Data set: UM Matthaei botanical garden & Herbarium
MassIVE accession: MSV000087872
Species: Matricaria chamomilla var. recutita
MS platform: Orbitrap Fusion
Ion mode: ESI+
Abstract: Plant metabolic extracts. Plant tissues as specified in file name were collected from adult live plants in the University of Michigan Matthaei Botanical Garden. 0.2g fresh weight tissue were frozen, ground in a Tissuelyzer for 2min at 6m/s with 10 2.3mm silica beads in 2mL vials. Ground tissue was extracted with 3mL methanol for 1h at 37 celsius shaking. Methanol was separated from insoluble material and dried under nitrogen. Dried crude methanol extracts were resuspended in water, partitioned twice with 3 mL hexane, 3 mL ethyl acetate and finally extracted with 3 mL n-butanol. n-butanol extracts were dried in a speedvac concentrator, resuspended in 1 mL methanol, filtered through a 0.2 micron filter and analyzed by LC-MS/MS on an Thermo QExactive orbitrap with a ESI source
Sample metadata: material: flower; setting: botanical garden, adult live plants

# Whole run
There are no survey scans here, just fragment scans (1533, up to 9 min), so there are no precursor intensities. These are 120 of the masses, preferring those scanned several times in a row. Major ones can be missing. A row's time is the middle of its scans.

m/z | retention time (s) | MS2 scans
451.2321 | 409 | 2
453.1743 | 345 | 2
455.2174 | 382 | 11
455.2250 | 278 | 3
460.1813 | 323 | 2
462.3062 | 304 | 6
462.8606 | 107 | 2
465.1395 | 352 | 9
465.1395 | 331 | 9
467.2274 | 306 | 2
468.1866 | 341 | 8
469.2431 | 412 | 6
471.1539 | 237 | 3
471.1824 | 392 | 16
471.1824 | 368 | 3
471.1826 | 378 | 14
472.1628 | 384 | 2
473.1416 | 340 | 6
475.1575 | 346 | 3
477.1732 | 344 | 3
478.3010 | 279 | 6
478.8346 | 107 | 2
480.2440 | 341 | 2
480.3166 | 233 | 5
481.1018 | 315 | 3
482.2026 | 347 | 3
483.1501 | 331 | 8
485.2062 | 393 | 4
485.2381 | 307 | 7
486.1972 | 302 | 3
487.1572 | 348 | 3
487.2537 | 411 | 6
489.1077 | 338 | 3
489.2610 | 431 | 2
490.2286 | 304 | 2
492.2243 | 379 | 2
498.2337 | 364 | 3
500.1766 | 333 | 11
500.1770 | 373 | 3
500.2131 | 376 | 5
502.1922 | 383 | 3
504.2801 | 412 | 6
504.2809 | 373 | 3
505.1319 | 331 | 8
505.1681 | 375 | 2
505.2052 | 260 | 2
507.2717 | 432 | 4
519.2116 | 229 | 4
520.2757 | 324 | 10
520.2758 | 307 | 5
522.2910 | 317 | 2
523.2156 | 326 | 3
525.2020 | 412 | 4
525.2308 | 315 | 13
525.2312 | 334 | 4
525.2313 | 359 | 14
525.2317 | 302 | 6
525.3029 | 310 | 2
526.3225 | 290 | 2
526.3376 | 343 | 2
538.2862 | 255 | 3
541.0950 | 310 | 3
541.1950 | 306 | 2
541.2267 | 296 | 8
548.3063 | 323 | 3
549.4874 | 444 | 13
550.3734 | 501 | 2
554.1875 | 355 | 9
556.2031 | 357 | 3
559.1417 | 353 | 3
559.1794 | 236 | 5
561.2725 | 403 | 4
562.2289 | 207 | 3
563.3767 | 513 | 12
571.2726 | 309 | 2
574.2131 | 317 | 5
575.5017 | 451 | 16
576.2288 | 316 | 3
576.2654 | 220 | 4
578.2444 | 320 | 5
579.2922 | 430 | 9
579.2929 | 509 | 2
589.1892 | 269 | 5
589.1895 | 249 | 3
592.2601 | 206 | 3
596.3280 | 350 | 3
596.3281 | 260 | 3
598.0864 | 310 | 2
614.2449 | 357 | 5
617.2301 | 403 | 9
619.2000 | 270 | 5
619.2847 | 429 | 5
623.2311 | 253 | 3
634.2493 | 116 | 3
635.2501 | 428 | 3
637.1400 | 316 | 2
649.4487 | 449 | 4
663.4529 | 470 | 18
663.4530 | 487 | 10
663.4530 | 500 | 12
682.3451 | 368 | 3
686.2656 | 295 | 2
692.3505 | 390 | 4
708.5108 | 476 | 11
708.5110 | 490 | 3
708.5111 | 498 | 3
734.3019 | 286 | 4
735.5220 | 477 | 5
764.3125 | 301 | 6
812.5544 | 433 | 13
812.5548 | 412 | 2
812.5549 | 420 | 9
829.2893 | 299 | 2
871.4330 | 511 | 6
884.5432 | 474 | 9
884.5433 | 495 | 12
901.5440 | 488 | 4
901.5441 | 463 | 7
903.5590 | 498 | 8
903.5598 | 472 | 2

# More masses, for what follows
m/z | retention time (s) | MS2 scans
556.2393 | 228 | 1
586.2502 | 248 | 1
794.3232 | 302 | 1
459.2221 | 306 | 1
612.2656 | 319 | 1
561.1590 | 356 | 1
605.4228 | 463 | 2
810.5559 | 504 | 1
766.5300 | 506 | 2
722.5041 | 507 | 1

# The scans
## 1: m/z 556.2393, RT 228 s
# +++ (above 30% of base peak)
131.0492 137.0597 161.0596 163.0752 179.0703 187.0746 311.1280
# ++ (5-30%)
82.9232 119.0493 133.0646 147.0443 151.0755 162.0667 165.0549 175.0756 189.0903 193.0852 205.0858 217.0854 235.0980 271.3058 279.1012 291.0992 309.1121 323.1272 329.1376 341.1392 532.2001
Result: Fragments: 187.0746 C12H11O2+, 179.0703 C10H11O3+, 163.0752 C10H11O2+, 161.0596 C10H9O2+, 137.0597 C8H9O2+, 131.0492 C9H7O+. [M+NH4]+ of C26H34O12; a weak lead is COc1cc(C(OC2OC(CO)C(O)C(O)C2O)C(CO)Oc2ccc(C=CCO)cc2OC)ccc1O or something close to it.

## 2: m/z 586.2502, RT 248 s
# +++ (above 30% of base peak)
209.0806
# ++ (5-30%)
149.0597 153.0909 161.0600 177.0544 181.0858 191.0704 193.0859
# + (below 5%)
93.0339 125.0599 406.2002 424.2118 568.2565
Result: [M+NH4]+ of C27H36O13; a weak lead is Citrusin B, COc1cc(C(O)C(CO)Oc2c(OC)cc(C=CCO)cc2OC)ccc1OC1OC(CO)C(O)C(O)C1O or something close to it.
Structure candidates for C27H36O13 [M+NH4]+, most likely first:
  Citrusin B, COc1cc(C(O)C(CO)Oc2c(OC)cc(C=CCO)cc2OC)ccc1OC1OC(CO)C(O)C(O)C1O: 30%
  Guaiacylglycerol beta-sinapyl ether 7-O-glucoside, COc1cc(C(OC2OC(CO)C(O)C(O)C2O)C(CO)Oc2c(OC)cc(C=CCO)cc2OC)ccc1O: 11%
  COc1cc(C(O)C(CO)Oc2c(OC)cc(C=CCOC3OC(CO)C(O)C(O)C3O)cc2OC)ccc1O: 3%
  not listed: 56%

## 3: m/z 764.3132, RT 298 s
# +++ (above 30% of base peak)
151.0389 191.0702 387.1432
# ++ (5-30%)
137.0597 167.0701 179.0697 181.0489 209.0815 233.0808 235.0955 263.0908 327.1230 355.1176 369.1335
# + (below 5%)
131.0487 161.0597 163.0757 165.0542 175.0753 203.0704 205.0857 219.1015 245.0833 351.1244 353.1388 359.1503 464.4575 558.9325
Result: Peaks explained: 387.1432 C21H23O7+, 263.0908 C14H15O5+, 191.0702 C11H11O3+, 151.0389 C8H7O3+. [M+NH4]+ of C37H46O16; a weak lead is COc1cc(C2OC(c3cc(OC)c(OC(CO)C(O)c4ccc(OC5OC(CO)C(O)C(O)C5O)c(OC)c4)c(OC)c3)C3COCC23)ccc1O or something close to it.

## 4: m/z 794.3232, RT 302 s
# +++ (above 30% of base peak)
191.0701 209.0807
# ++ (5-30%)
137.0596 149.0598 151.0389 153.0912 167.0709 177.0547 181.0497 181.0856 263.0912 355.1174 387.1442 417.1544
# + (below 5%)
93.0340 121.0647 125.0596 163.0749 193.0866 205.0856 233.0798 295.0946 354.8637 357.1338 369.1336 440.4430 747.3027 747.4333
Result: Fragments: 209.0807 C11H13O4+, 191.0701 C11H11O3+. [M+NH4]+ of C38H48O17; a weak lead is COc1cc(C(O)C(CO)Oc2c(OC)cc(C3OC(c4cc(OC)c(O)c(OC)c4)C4COCC34)cc2OC)ccc1OC1OC(CO)C(O)C(O)C1O or something close to it. Class: Lignan glycosides.

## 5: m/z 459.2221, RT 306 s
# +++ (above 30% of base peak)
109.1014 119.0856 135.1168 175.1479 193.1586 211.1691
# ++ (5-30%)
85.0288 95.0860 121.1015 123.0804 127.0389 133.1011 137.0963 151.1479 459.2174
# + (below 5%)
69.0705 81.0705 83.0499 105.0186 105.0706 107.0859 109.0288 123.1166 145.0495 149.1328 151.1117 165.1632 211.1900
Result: Peaks explained: 211.1691 C13H23O2+, 193.1586 C13H21O+. [M+H]+ of C22H34O10; a weak lead is CC1=CC(=O)CC(C)(C)C1CCC(C)OC1OC(COC(=O)CC(=O)O)C(O)C(O)C1O or something close to it. Class: Fatty Acyls.

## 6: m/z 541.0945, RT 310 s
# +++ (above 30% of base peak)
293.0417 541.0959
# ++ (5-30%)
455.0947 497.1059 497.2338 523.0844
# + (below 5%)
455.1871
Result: Peaks explained: 497.1059 C23H22NaO11+, 455.0947 C21H20NaO10+, 293.0417 C15H10NaO5+. [M+Na]+ of C24H22O13; probably O=C(O)CC(=O)OCC1OC(Oc2cc(O)c3c(=O)cc(-c4ccc(O)cc4)oc3c2)C(O)C(O)C1O or a near isomer.
Structure candidates for C24H22O13 [M+Na]+, most likely first:
  O=C(O)CC(=O)OCC1OC(Oc2cc(O)c3c(=O)cc(-c4ccc(O)cc4)oc3c2)C(O)C(O)C1O: 16%
  Malonylgenistin, O=C(O)CC(=O)OCC1OC(Oc2cc(O)c3c(=O)c(-c4ccc(O)cc4)coc3c2)C(O)C(O)C1O: 6%
  not listed: 78%

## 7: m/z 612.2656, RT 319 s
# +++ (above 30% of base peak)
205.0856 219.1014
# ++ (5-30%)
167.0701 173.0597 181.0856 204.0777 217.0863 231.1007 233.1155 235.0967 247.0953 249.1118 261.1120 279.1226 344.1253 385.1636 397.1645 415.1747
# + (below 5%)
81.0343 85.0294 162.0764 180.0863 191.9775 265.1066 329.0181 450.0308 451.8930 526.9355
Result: [M+NH4]+ of C29H38O13; a weak lead is COc1cc(C2OCC3C(c4cc(OC)c(OC5OC(CO)C(O)C(O)C5O)c(OC)c4)OCC23)cc(OC)c1OC or something close to it.
Structure candidates for C29H38O13 [M+NH4]+, most likely first:
  COc1cc(C2OCC3C(c4cc(OC)c(OC5OC(CO)C(O)C(O)C5O)c(OC)c4)OCC23)cc(OC)c1OC: 18%
  COc1cc(C2OCC3C(c4cc(OC)c(OC)c(OC5OC(CO)C(O)C(O)C5O)c4)OCC23)cc(OC)c1OC (in silico): 3%
  not listed: 79%

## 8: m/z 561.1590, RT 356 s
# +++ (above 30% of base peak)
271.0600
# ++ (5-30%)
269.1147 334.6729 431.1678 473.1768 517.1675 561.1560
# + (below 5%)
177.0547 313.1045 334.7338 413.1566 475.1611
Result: [M+H]+ of C27H28O13; probably Apimaysin, CC1OC(c2c(O)cc3oc(-c4ccc(O)cc4)cc(=O)c3c2O)C(OC2OC(C)C(O)C(O)C2O)C(O)C1=O or a near isomer. Class: Flavonoids. This scan alone may not settle the call.
Structure candidates for C27H28O13 [M+H]+, most likely first:
  Apimaysin, CC1OC(c2c(O)cc3oc(-c4ccc(O)cc4)cc(=O)c3c2O)C(OC2OC(C)C(O)C(O)C2O)C(O)C1=O: 38%
  CC1OC(c2c(O)cc(O)c3c(=O)cc(-c4ccc(O)cc4)oc23)C(OC2OC(C)C(O)C(O)C2O)C(=O)C1O: 26%
  not listed: 36%

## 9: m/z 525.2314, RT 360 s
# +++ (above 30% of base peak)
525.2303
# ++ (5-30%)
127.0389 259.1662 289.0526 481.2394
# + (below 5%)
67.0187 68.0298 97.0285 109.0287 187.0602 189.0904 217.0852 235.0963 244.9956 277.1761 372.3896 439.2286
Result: Ion C24H38NaO11+, likely [M+Na]+ of C24H38O11; structure open.

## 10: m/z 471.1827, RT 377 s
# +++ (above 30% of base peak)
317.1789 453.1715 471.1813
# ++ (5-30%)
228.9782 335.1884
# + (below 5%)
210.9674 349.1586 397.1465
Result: Tentatively CC(O)CC(=O)OC(C)CC(=O)OC(C)CC(=O)OC(C)CC(=O)OC(C)CC(=O)O (C20H32O11, [M+Na]+). Class: Carboxylic acids and derivatives. This scan alone may not settle the call.
Structure candidates for C20H32O11 [M+Na]+, most likely first:
  CC(O)CC(=O)OC(C)CC(=O)OC(C)CC(=O)OC(C)CC(=O)OC(C)CC(=O)O: 68%
  not listed: 32%

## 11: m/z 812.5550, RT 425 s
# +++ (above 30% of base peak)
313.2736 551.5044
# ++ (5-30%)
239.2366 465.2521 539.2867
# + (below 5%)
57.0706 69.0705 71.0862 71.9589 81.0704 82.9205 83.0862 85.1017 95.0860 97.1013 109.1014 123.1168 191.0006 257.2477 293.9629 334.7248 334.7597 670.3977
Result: [M+NH4]+ of SQDG 16:0_16:0, C41H78O12S (rule-based lipid annotation).

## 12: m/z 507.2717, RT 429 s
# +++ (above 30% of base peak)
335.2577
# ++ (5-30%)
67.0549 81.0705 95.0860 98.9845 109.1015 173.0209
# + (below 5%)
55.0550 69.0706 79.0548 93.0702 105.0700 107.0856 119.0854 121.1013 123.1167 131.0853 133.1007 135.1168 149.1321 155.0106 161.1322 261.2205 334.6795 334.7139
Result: Assigned ions: 335.2577 C21H35O3+, 173.0209 C3H10O6P+, 109.1015 C8H13+, 98.9845 H4O4P+, 95.0860 C7H11+, 81.0705 C6H9+. Probably LPG 18:3, C24H43O9P, as [M+H]+.

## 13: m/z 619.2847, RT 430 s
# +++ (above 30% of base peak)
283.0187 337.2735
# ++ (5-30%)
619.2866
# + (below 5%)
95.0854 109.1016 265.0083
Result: Fragments: 337.2735 C21H37O3+, 283.0187 C6H13NaO9P+. Probably LPI 18:2, C27H49O12P, as [M+Na]+.

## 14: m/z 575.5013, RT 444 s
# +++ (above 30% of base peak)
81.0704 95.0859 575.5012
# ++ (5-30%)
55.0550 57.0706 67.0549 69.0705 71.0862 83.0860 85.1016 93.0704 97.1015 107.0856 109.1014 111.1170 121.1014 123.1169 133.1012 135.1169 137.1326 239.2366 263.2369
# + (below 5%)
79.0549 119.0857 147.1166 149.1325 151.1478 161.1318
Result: Fragments: 95.0859 C7H11+, 83.0860 C6H11+, 81.0704 C6H9+, 57.0706 C4H9+. Ion C37H67O4+, likely [M+H-H2O]+ of C37H68O5; structure open. Class: Glycerolipids.

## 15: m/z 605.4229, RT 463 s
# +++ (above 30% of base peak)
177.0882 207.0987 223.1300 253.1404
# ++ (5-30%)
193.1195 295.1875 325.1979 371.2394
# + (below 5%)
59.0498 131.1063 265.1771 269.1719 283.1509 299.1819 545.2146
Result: [M+Na]+ of C30H62O10; a weak lead is Polidocanol, CCCCCCCCCCCCOCCOCCOCCOCCOCCOCCOCCOCCOCCO or something close to it. Another ion of the same compound would help confirm this.

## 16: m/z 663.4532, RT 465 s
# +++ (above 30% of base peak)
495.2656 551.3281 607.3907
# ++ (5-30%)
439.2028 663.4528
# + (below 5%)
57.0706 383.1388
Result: Tris(2,4-di-tert-butylphenyl)phosphate, C42H63O4P, [M+H]+, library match (level 2). SMILES CC(C)(C)c1ccc(OP(=O)(Oc2ccc(C(C)(C)C)cc2C(C)(C)C)Oc2ccc(C(C)(C)C)cc2C(C)(C)C)c(C(C)(C)C)c1

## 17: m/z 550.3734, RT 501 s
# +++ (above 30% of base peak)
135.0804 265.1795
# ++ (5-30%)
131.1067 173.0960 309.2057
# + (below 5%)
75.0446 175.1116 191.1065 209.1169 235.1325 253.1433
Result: Assigned ions: 309.2057 C18H29O4+, 265.1795 C16H25O3+, 173.0960 C12H13O+, 135.0804 C9H11O+. Tentatively CCCCOCCOCC(O)COc1ccc(C(C)(C)c2ccc(OCC(O)COCCCC)cc2)cc1 (C31H48O7, [M+NH4]+). Class: Benzene and substituted derivatives.
Structure candidates for C31H48O7 [M+NH4]+, most likely first:
  CCCCOCCOCC(O)COc1ccc(C(C)(C)c2ccc(OCC(O)COCCCC)cc2)cc1: 65%
  CC(C)COCCOCC(O)COc1ccc(C(C)(C)c2ccc(OCC(O)COCC(C)C)cc2)cc1 (in silico): 3%
  not listed: 32%

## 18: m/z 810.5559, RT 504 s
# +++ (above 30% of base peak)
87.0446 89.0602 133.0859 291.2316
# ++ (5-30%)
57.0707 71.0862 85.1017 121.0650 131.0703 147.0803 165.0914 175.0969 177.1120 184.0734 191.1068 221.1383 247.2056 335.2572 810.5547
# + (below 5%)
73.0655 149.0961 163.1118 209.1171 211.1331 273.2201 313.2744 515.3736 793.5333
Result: Fragment formulas: 291.2316 C19H31O2+, 133.0859 C6H13O3+, 89.0602 C4H9O2+, 87.0446 C4H7O2+. [M+NH4]+ of C41H76O14; a weak lead is CCCCCCCCCc1ccc(OCCOCCOCCOCCOCCOCCOCCOCCOCCOCCOCCOCCOCCO)cc1 or something close to it.
Structure candidates for C41H76O14 [M+NH4]+, most likely first:
  CCCCCCCCCc1ccc(OCCOCCOCCOCCOCCOCCOCCOCCOCCOCCOCCOCCOCCO)cc1: 23%
  CCCCCCC(C)(C)c1ccc(OCCOCCOCCOCCOCCOCCOCCOCCOCCOCCOCCOCCOCCO)cc1: 5%
  CCC(C)CCC(CC)c1ccc(OCCOCCOCCOCCOCCOCCOCCOCCOCCOCCOCCOCCOCCO)cc1: 5%
  CCCCCC(C)(CC)c1ccc(OCCOCCOCCOCCOCCOCCOCCOCCOCCOCCOCCOCCOCCO)cc1: 3%
  not listed: 64%

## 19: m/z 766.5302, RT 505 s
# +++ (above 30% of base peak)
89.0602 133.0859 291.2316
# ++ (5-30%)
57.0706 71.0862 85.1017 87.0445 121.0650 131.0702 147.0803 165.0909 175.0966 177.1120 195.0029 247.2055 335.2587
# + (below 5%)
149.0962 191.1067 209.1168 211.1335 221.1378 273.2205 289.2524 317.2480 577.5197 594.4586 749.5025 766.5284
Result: [M+NH4]+ of C39H72O13; a weak lead is CCCCCCCCCc1ccc(OCCOCCOCCOCCOCCOCCOCCOCCOCCOCCOCCOCCO)cc1 or something close to it.
Structure candidates for C39H72O13 [M+NH4]+, most likely first:
  CCCCCCCCCc1ccc(OCCOCCOCCOCCOCCOCCOCCOCCOCCOCCOCCOCCO)cc1: 33%
  CCCCCCC(C)(C)c1ccc(OCCOCCOCCOCCOCCOCCOCCOCCOCCOCCOCCOCCO)cc1: 4%
  not listed: 63%

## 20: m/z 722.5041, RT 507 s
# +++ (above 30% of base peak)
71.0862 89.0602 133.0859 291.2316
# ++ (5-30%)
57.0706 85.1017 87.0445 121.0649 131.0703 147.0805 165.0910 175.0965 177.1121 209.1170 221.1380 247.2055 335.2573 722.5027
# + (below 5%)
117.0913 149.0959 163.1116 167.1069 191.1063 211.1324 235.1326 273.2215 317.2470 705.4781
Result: Peaks explained: 291.2316 C19H31O2+, 133.0859 C6H13O3+, 89.0602 C4H9O2+, 71.0862 C5H11+. [M+NH4]+ of C37H68O12; a weak lead is CCCCCCCCCc1ccc(OCCOCCOCCOCCOCCOCCOCCOCCOCCOCCOCCO)cc1 or something close to it. Class: Phenol ethers.
Structure candidates for C37H68O12 [M+NH4]+, most likely first:
  CCCCCCCCCc1ccc(OCCOCCOCCOCCOCCOCCOCCOCCOCCOCCOCCO)cc1: 37%
  CCCCCCC(C)(C)c1ccc(OCCOCCOCCOCCOCCOCCOCCOCCOCCOCCOCCO)cc1: 11%
  CCC(C)CCC(CC)c1ccc(OCCOCCOCCOCCOCCOCCOCCOCCOCCOCCOCCO)cc1: 6%
  not listed: 46%

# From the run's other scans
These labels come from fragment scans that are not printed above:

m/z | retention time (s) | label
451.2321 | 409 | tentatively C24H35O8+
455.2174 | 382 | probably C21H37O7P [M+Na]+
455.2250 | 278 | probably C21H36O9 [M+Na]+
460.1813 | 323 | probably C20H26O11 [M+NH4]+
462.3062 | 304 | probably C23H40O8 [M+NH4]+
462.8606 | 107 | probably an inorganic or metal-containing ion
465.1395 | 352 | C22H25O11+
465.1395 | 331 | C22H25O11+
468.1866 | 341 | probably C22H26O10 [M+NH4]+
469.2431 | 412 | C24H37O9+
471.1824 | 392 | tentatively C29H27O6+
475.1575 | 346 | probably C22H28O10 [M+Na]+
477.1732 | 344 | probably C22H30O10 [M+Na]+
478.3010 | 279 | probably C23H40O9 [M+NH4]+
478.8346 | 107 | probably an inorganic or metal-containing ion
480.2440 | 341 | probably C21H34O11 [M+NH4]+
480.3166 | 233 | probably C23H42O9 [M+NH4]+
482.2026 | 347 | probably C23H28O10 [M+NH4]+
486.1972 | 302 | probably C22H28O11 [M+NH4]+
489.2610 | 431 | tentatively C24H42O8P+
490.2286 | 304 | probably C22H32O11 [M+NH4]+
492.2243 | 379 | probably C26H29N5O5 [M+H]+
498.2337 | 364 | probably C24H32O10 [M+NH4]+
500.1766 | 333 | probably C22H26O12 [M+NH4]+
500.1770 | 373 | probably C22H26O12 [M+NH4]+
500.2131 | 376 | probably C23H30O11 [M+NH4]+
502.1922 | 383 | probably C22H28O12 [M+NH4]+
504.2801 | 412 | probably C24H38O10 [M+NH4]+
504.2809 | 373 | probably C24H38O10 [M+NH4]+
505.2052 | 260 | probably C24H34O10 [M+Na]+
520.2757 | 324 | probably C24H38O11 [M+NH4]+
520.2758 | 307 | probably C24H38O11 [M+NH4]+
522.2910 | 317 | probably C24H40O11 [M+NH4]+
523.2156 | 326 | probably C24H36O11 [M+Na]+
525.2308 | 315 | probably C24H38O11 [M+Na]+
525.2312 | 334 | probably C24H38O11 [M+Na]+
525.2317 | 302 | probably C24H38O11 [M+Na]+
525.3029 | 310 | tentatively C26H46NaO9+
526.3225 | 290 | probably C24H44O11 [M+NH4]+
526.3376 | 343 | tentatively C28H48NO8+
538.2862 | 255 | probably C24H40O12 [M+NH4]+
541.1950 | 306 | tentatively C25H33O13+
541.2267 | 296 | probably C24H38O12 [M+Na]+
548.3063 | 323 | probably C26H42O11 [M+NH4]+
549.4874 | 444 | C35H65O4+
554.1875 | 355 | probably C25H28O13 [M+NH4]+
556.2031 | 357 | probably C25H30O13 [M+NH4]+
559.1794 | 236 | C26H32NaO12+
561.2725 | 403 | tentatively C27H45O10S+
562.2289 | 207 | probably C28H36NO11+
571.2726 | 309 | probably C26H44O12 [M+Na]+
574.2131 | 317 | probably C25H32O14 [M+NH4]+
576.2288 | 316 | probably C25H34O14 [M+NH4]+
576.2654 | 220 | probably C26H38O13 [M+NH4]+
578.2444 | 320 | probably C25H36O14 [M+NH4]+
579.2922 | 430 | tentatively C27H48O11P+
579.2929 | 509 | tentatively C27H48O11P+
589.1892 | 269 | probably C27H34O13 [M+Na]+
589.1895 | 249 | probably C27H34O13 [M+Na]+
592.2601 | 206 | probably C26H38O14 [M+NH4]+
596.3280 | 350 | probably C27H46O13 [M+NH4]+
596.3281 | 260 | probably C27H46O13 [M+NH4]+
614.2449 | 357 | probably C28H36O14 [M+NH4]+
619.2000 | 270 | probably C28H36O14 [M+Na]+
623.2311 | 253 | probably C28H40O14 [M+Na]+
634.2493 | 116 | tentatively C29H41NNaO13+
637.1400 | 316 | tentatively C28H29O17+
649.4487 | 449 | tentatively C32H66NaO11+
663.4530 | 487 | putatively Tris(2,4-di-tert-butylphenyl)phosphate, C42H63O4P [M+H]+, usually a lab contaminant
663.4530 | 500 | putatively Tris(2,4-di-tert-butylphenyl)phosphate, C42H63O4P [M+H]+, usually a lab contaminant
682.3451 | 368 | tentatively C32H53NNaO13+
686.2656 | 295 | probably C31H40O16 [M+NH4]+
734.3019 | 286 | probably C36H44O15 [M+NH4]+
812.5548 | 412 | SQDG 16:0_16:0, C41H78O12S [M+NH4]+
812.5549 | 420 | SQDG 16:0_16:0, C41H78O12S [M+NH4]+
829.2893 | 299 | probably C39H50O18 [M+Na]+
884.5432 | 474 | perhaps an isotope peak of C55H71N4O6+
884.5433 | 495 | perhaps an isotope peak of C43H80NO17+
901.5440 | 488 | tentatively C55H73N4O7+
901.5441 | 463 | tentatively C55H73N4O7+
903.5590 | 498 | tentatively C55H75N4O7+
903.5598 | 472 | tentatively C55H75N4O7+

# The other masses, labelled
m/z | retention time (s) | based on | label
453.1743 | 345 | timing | probably [M+H]+ of the molecule that gives 475.1575 (C22H28O10)
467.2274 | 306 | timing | probably [M+H-2H2O]+ of the molecule that gives 520.2758 (C24H38O11)
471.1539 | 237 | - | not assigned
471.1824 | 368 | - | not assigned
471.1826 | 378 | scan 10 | tentatively CC(O)CC(=O)OC(C)CC(=O)OC(C)CC(=O)OC(C)CC(=O)OC(C)CC(=O)O, C20H32O11 [M+Na]+
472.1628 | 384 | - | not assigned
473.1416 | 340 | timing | probably [M+Na]+ of the molecule that gives 468.1866 (C22H26O10)
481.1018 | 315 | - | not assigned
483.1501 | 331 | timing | probably [M+H]+ of the molecule that gives 500.1766 (C22H26O12)
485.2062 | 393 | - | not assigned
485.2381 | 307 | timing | probably [M+H-H2O]+ of the molecule that gives 520.2758 (C24H38O11)
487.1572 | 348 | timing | probably [M+Na]+ of the molecule that gives 482.2026 (C23H28O10)
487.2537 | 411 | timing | probably [M+H]+ of the molecule that gives 504.2801 (C24H38O10)
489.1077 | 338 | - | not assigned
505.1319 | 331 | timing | probably [M+Na]+ of the molecule that gives 500.1766 (C22H26O12)
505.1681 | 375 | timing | probably [M+Na]+ of the molecule that gives 500.2131 (C23H30O11)
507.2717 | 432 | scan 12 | likely LPG 18:3, C24H43O9P [M+H]+
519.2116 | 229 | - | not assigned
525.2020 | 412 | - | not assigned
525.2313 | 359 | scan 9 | probably C24H38O11 [M+Na]+
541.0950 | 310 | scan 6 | likely O=C(O)CC(=O)OCC1OC(Oc2cc(O)c3c(=O)cc(-c4ccc(O)cc4)oc3c2)C(O)C(O)C1O or an isomer, C24H22O13 [M+Na]+
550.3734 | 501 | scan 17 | tentatively CCCCOCCOCC(O)COc1ccc(C(C)(C)c2ccc(OCC(O)COCCCC)cc2)cc1, C31H48O7 [M+NH4]+, usually a lab contaminant
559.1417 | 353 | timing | probably [M+Na]+ of the molecule that gives 554.1875 (C25H28O13)
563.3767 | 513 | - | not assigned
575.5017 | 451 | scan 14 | probably C37H68O5 [M+H-H2O]+
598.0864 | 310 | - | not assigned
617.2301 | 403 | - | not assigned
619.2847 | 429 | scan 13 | likely LPI 18:2, C27H49O12P [M+Na]+
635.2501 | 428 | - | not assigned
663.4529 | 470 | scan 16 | putatively Tris(2,4-di-tert-butylphenyl)phosphate, C42H63O4P [M+H]+, usually a lab contaminant
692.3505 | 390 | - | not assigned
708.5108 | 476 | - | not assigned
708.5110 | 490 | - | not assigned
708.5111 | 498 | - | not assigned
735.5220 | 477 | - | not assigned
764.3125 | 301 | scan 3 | tentatively COc1cc(C2OC(c3cc(OC)c(OC(CO)C(O)c4ccc(OC5OC(CO)C(O)C(O)C5O)c(OC)c4)c(OC)c3)C3COCC23)ccc1O or an isomer, C37H46O16 [M+NH4]+
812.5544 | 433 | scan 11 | SQDG 16:0_16:0, C41H78O12S [M+NH4]+
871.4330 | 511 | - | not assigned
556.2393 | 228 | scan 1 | tentatively COc1cc(C(OC2OC(CO)C(O)C(O)C2O)C(CO)Oc2ccc(C=CCO)cc2OC)ccc1O or an isomer, C26H34O12 [M+NH4]+
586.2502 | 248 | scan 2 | tentatively Citrusin B or an isomer, C27H36O13 [M+NH4]+
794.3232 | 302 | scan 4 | tentatively COc1cc(C(O)C(CO)Oc2c(OC)cc(C3OC(c4cc(OC)c(O)c(OC)c4)C4COCC34)cc2OC)ccc1OC1OC(CO)C(O)C(O)C1O or an isomer, C38H48O17 [M+NH4]+
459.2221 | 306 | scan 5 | tentatively CC1=CC(=O)CC(C)(C)C1CCC(C)OC1OC(COC(=O)CC(=O)O)C(O)C(O)C1O or an isomer, C22H34O10 [M+H]+
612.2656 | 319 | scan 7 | tentatively COc1cc(C2OCC3C(c4cc(OC)c(OC5OC(CO)C(O)C(O)C5O)c(OC)c4)OCC23)cc(OC)c1OC or an isomer, C29H38O13 [M+NH4]+
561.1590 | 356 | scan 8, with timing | likely Apimaysin or an isomer, C27H28O13 [M+H]+, though it may just be [M+Na]+ of the molecule that gives 556.2031 (C25H30O13)
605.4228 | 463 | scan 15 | tentatively Polidocanol or an isomer, C30H62O10 [M+Na]+, usually a lab contaminant
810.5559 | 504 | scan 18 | tentatively CCCCCCCCCc1ccc(OCCOCCOCCOCCOCCOCCOCCOCCOCCOCCOCCOCCOCCO)cc1 or an isomer, C41H76O14 [M+NH4]+, usually a lab contaminant
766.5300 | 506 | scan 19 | tentatively CCCCCCCCCc1ccc(OCCOCCOCCOCCOCCOCCOCCOCCOCCOCCOCCOCCO)cc1 or an isomer, C39H72O13 [M+NH4]+, usually a lab contaminant
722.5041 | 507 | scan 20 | tentatively CCCCCCCCCc1ccc(OCCOCCOCCOCCOCCOCCOCCOCCOCCOCCOCCO)cc1 or an isomer, C37H68O12 [M+NH4]+, usually a lab contaminant

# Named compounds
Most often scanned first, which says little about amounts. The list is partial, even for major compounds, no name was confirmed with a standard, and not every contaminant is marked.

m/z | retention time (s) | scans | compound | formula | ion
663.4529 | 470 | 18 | putatively Tris(2,4-di-tert-butylphenyl)phosphate, usually a lab contaminant | C42H63O4P | [M+H]+
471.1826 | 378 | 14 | tentatively CC(O)CC(=O)OC(C)CC(=O)OC(C)CC(=O)OC(C)CC(=O)OC(C)CC(=O)O | C20H32O11 | [M+Na]+
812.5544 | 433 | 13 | SQDG 16:0_16:0 | C41H78O12S | [M+NH4]+
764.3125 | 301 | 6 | tentatively COc1cc(C2OC(c3cc(OC)c(OC(CO)C(O)c4ccc(OC5OC(CO)C(O)C(O)C5O)c(OC)c4)c(OC)c3)C3COCC23)ccc1O or an isomer | C37H46O16 | [M+NH4]+
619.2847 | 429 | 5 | likely LPI 18:2 | C27H49O12P | [M+Na]+
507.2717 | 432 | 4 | likely LPG 18:3 | C24H43O9P | [M+H]+
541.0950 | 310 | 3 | likely O=C(O)CC(=O)OCC1OC(Oc2cc(O)c3c(=O)cc(-c4ccc(O)cc4)oc3c2)C(O)C(O)C1O or an isomer | C24H22O13 | [M+Na]+
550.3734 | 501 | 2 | tentatively CCCCOCCOCC(O)COc1ccc(C(C)(C)c2ccc(OCC(O)COCCCC)cc2)cc1, usually a lab contaminant | C31H48O7 | [M+NH4]+
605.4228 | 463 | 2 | tentatively Polidocanol or an isomer, usually a lab contaminant | C30H62O10 | [M+Na]+
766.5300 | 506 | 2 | tentatively CCCCCCCCCc1ccc(OCCOCCOCCOCCOCCOCCOCCOCCOCCOCCOCCOCCO)cc1 or an isomer, usually a lab contaminant | C39H72O13 | [M+NH4]+
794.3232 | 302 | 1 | tentatively COc1cc(C(O)C(CO)Oc2c(OC)cc(C3OC(c4cc(OC)c(O)c(OC)c4)C4COCC34)cc2OC)ccc1OC1OC(CO)C(O)C(O)C1O or an isomer | C38H48O17 | [M+NH4]+
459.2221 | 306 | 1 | tentatively CC1=CC(=O)CC(C)(C)C1CCC(C)OC1OC(COC(=O)CC(=O)O)C(O)C(O)C1O or an isomer | C22H34O10 | [M+H]+
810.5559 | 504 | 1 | tentatively CCCCCCCCCc1ccc(OCCOCCOCCOCCOCCOCCOCCOCCOCCOCCOCCOCCOCCO)cc1 or an isomer, usually a lab contaminant | C41H76O14 | [M+NH4]+
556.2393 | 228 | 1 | tentatively COc1cc(C(OC2OC(CO)C(O)C(O)C2O)C(CO)Oc2ccc(C=CCO)cc2OC)ccc1O or an isomer | C26H34O12 | [M+NH4]+
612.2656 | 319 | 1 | tentatively COc1cc(C2OCC3C(c4cc(OC)c(OC5OC(CO)C(O)C(O)C5O)c(OC)c4)OCC23)cc(OC)c1OC or an isomer | C29H38O13 | [M+NH4]+
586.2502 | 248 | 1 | tentatively Citrusin B or an isomer | C27H36O13 | [M+NH4]+
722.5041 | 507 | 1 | tentatively CCCCCCCCCc1ccc(OCCOCCOCCOCCOCCOCCOCCOCCOCCOCCOCCO)cc1 or an isomer, usually a lab contaminant | C37H68O12 | [M+NH4]+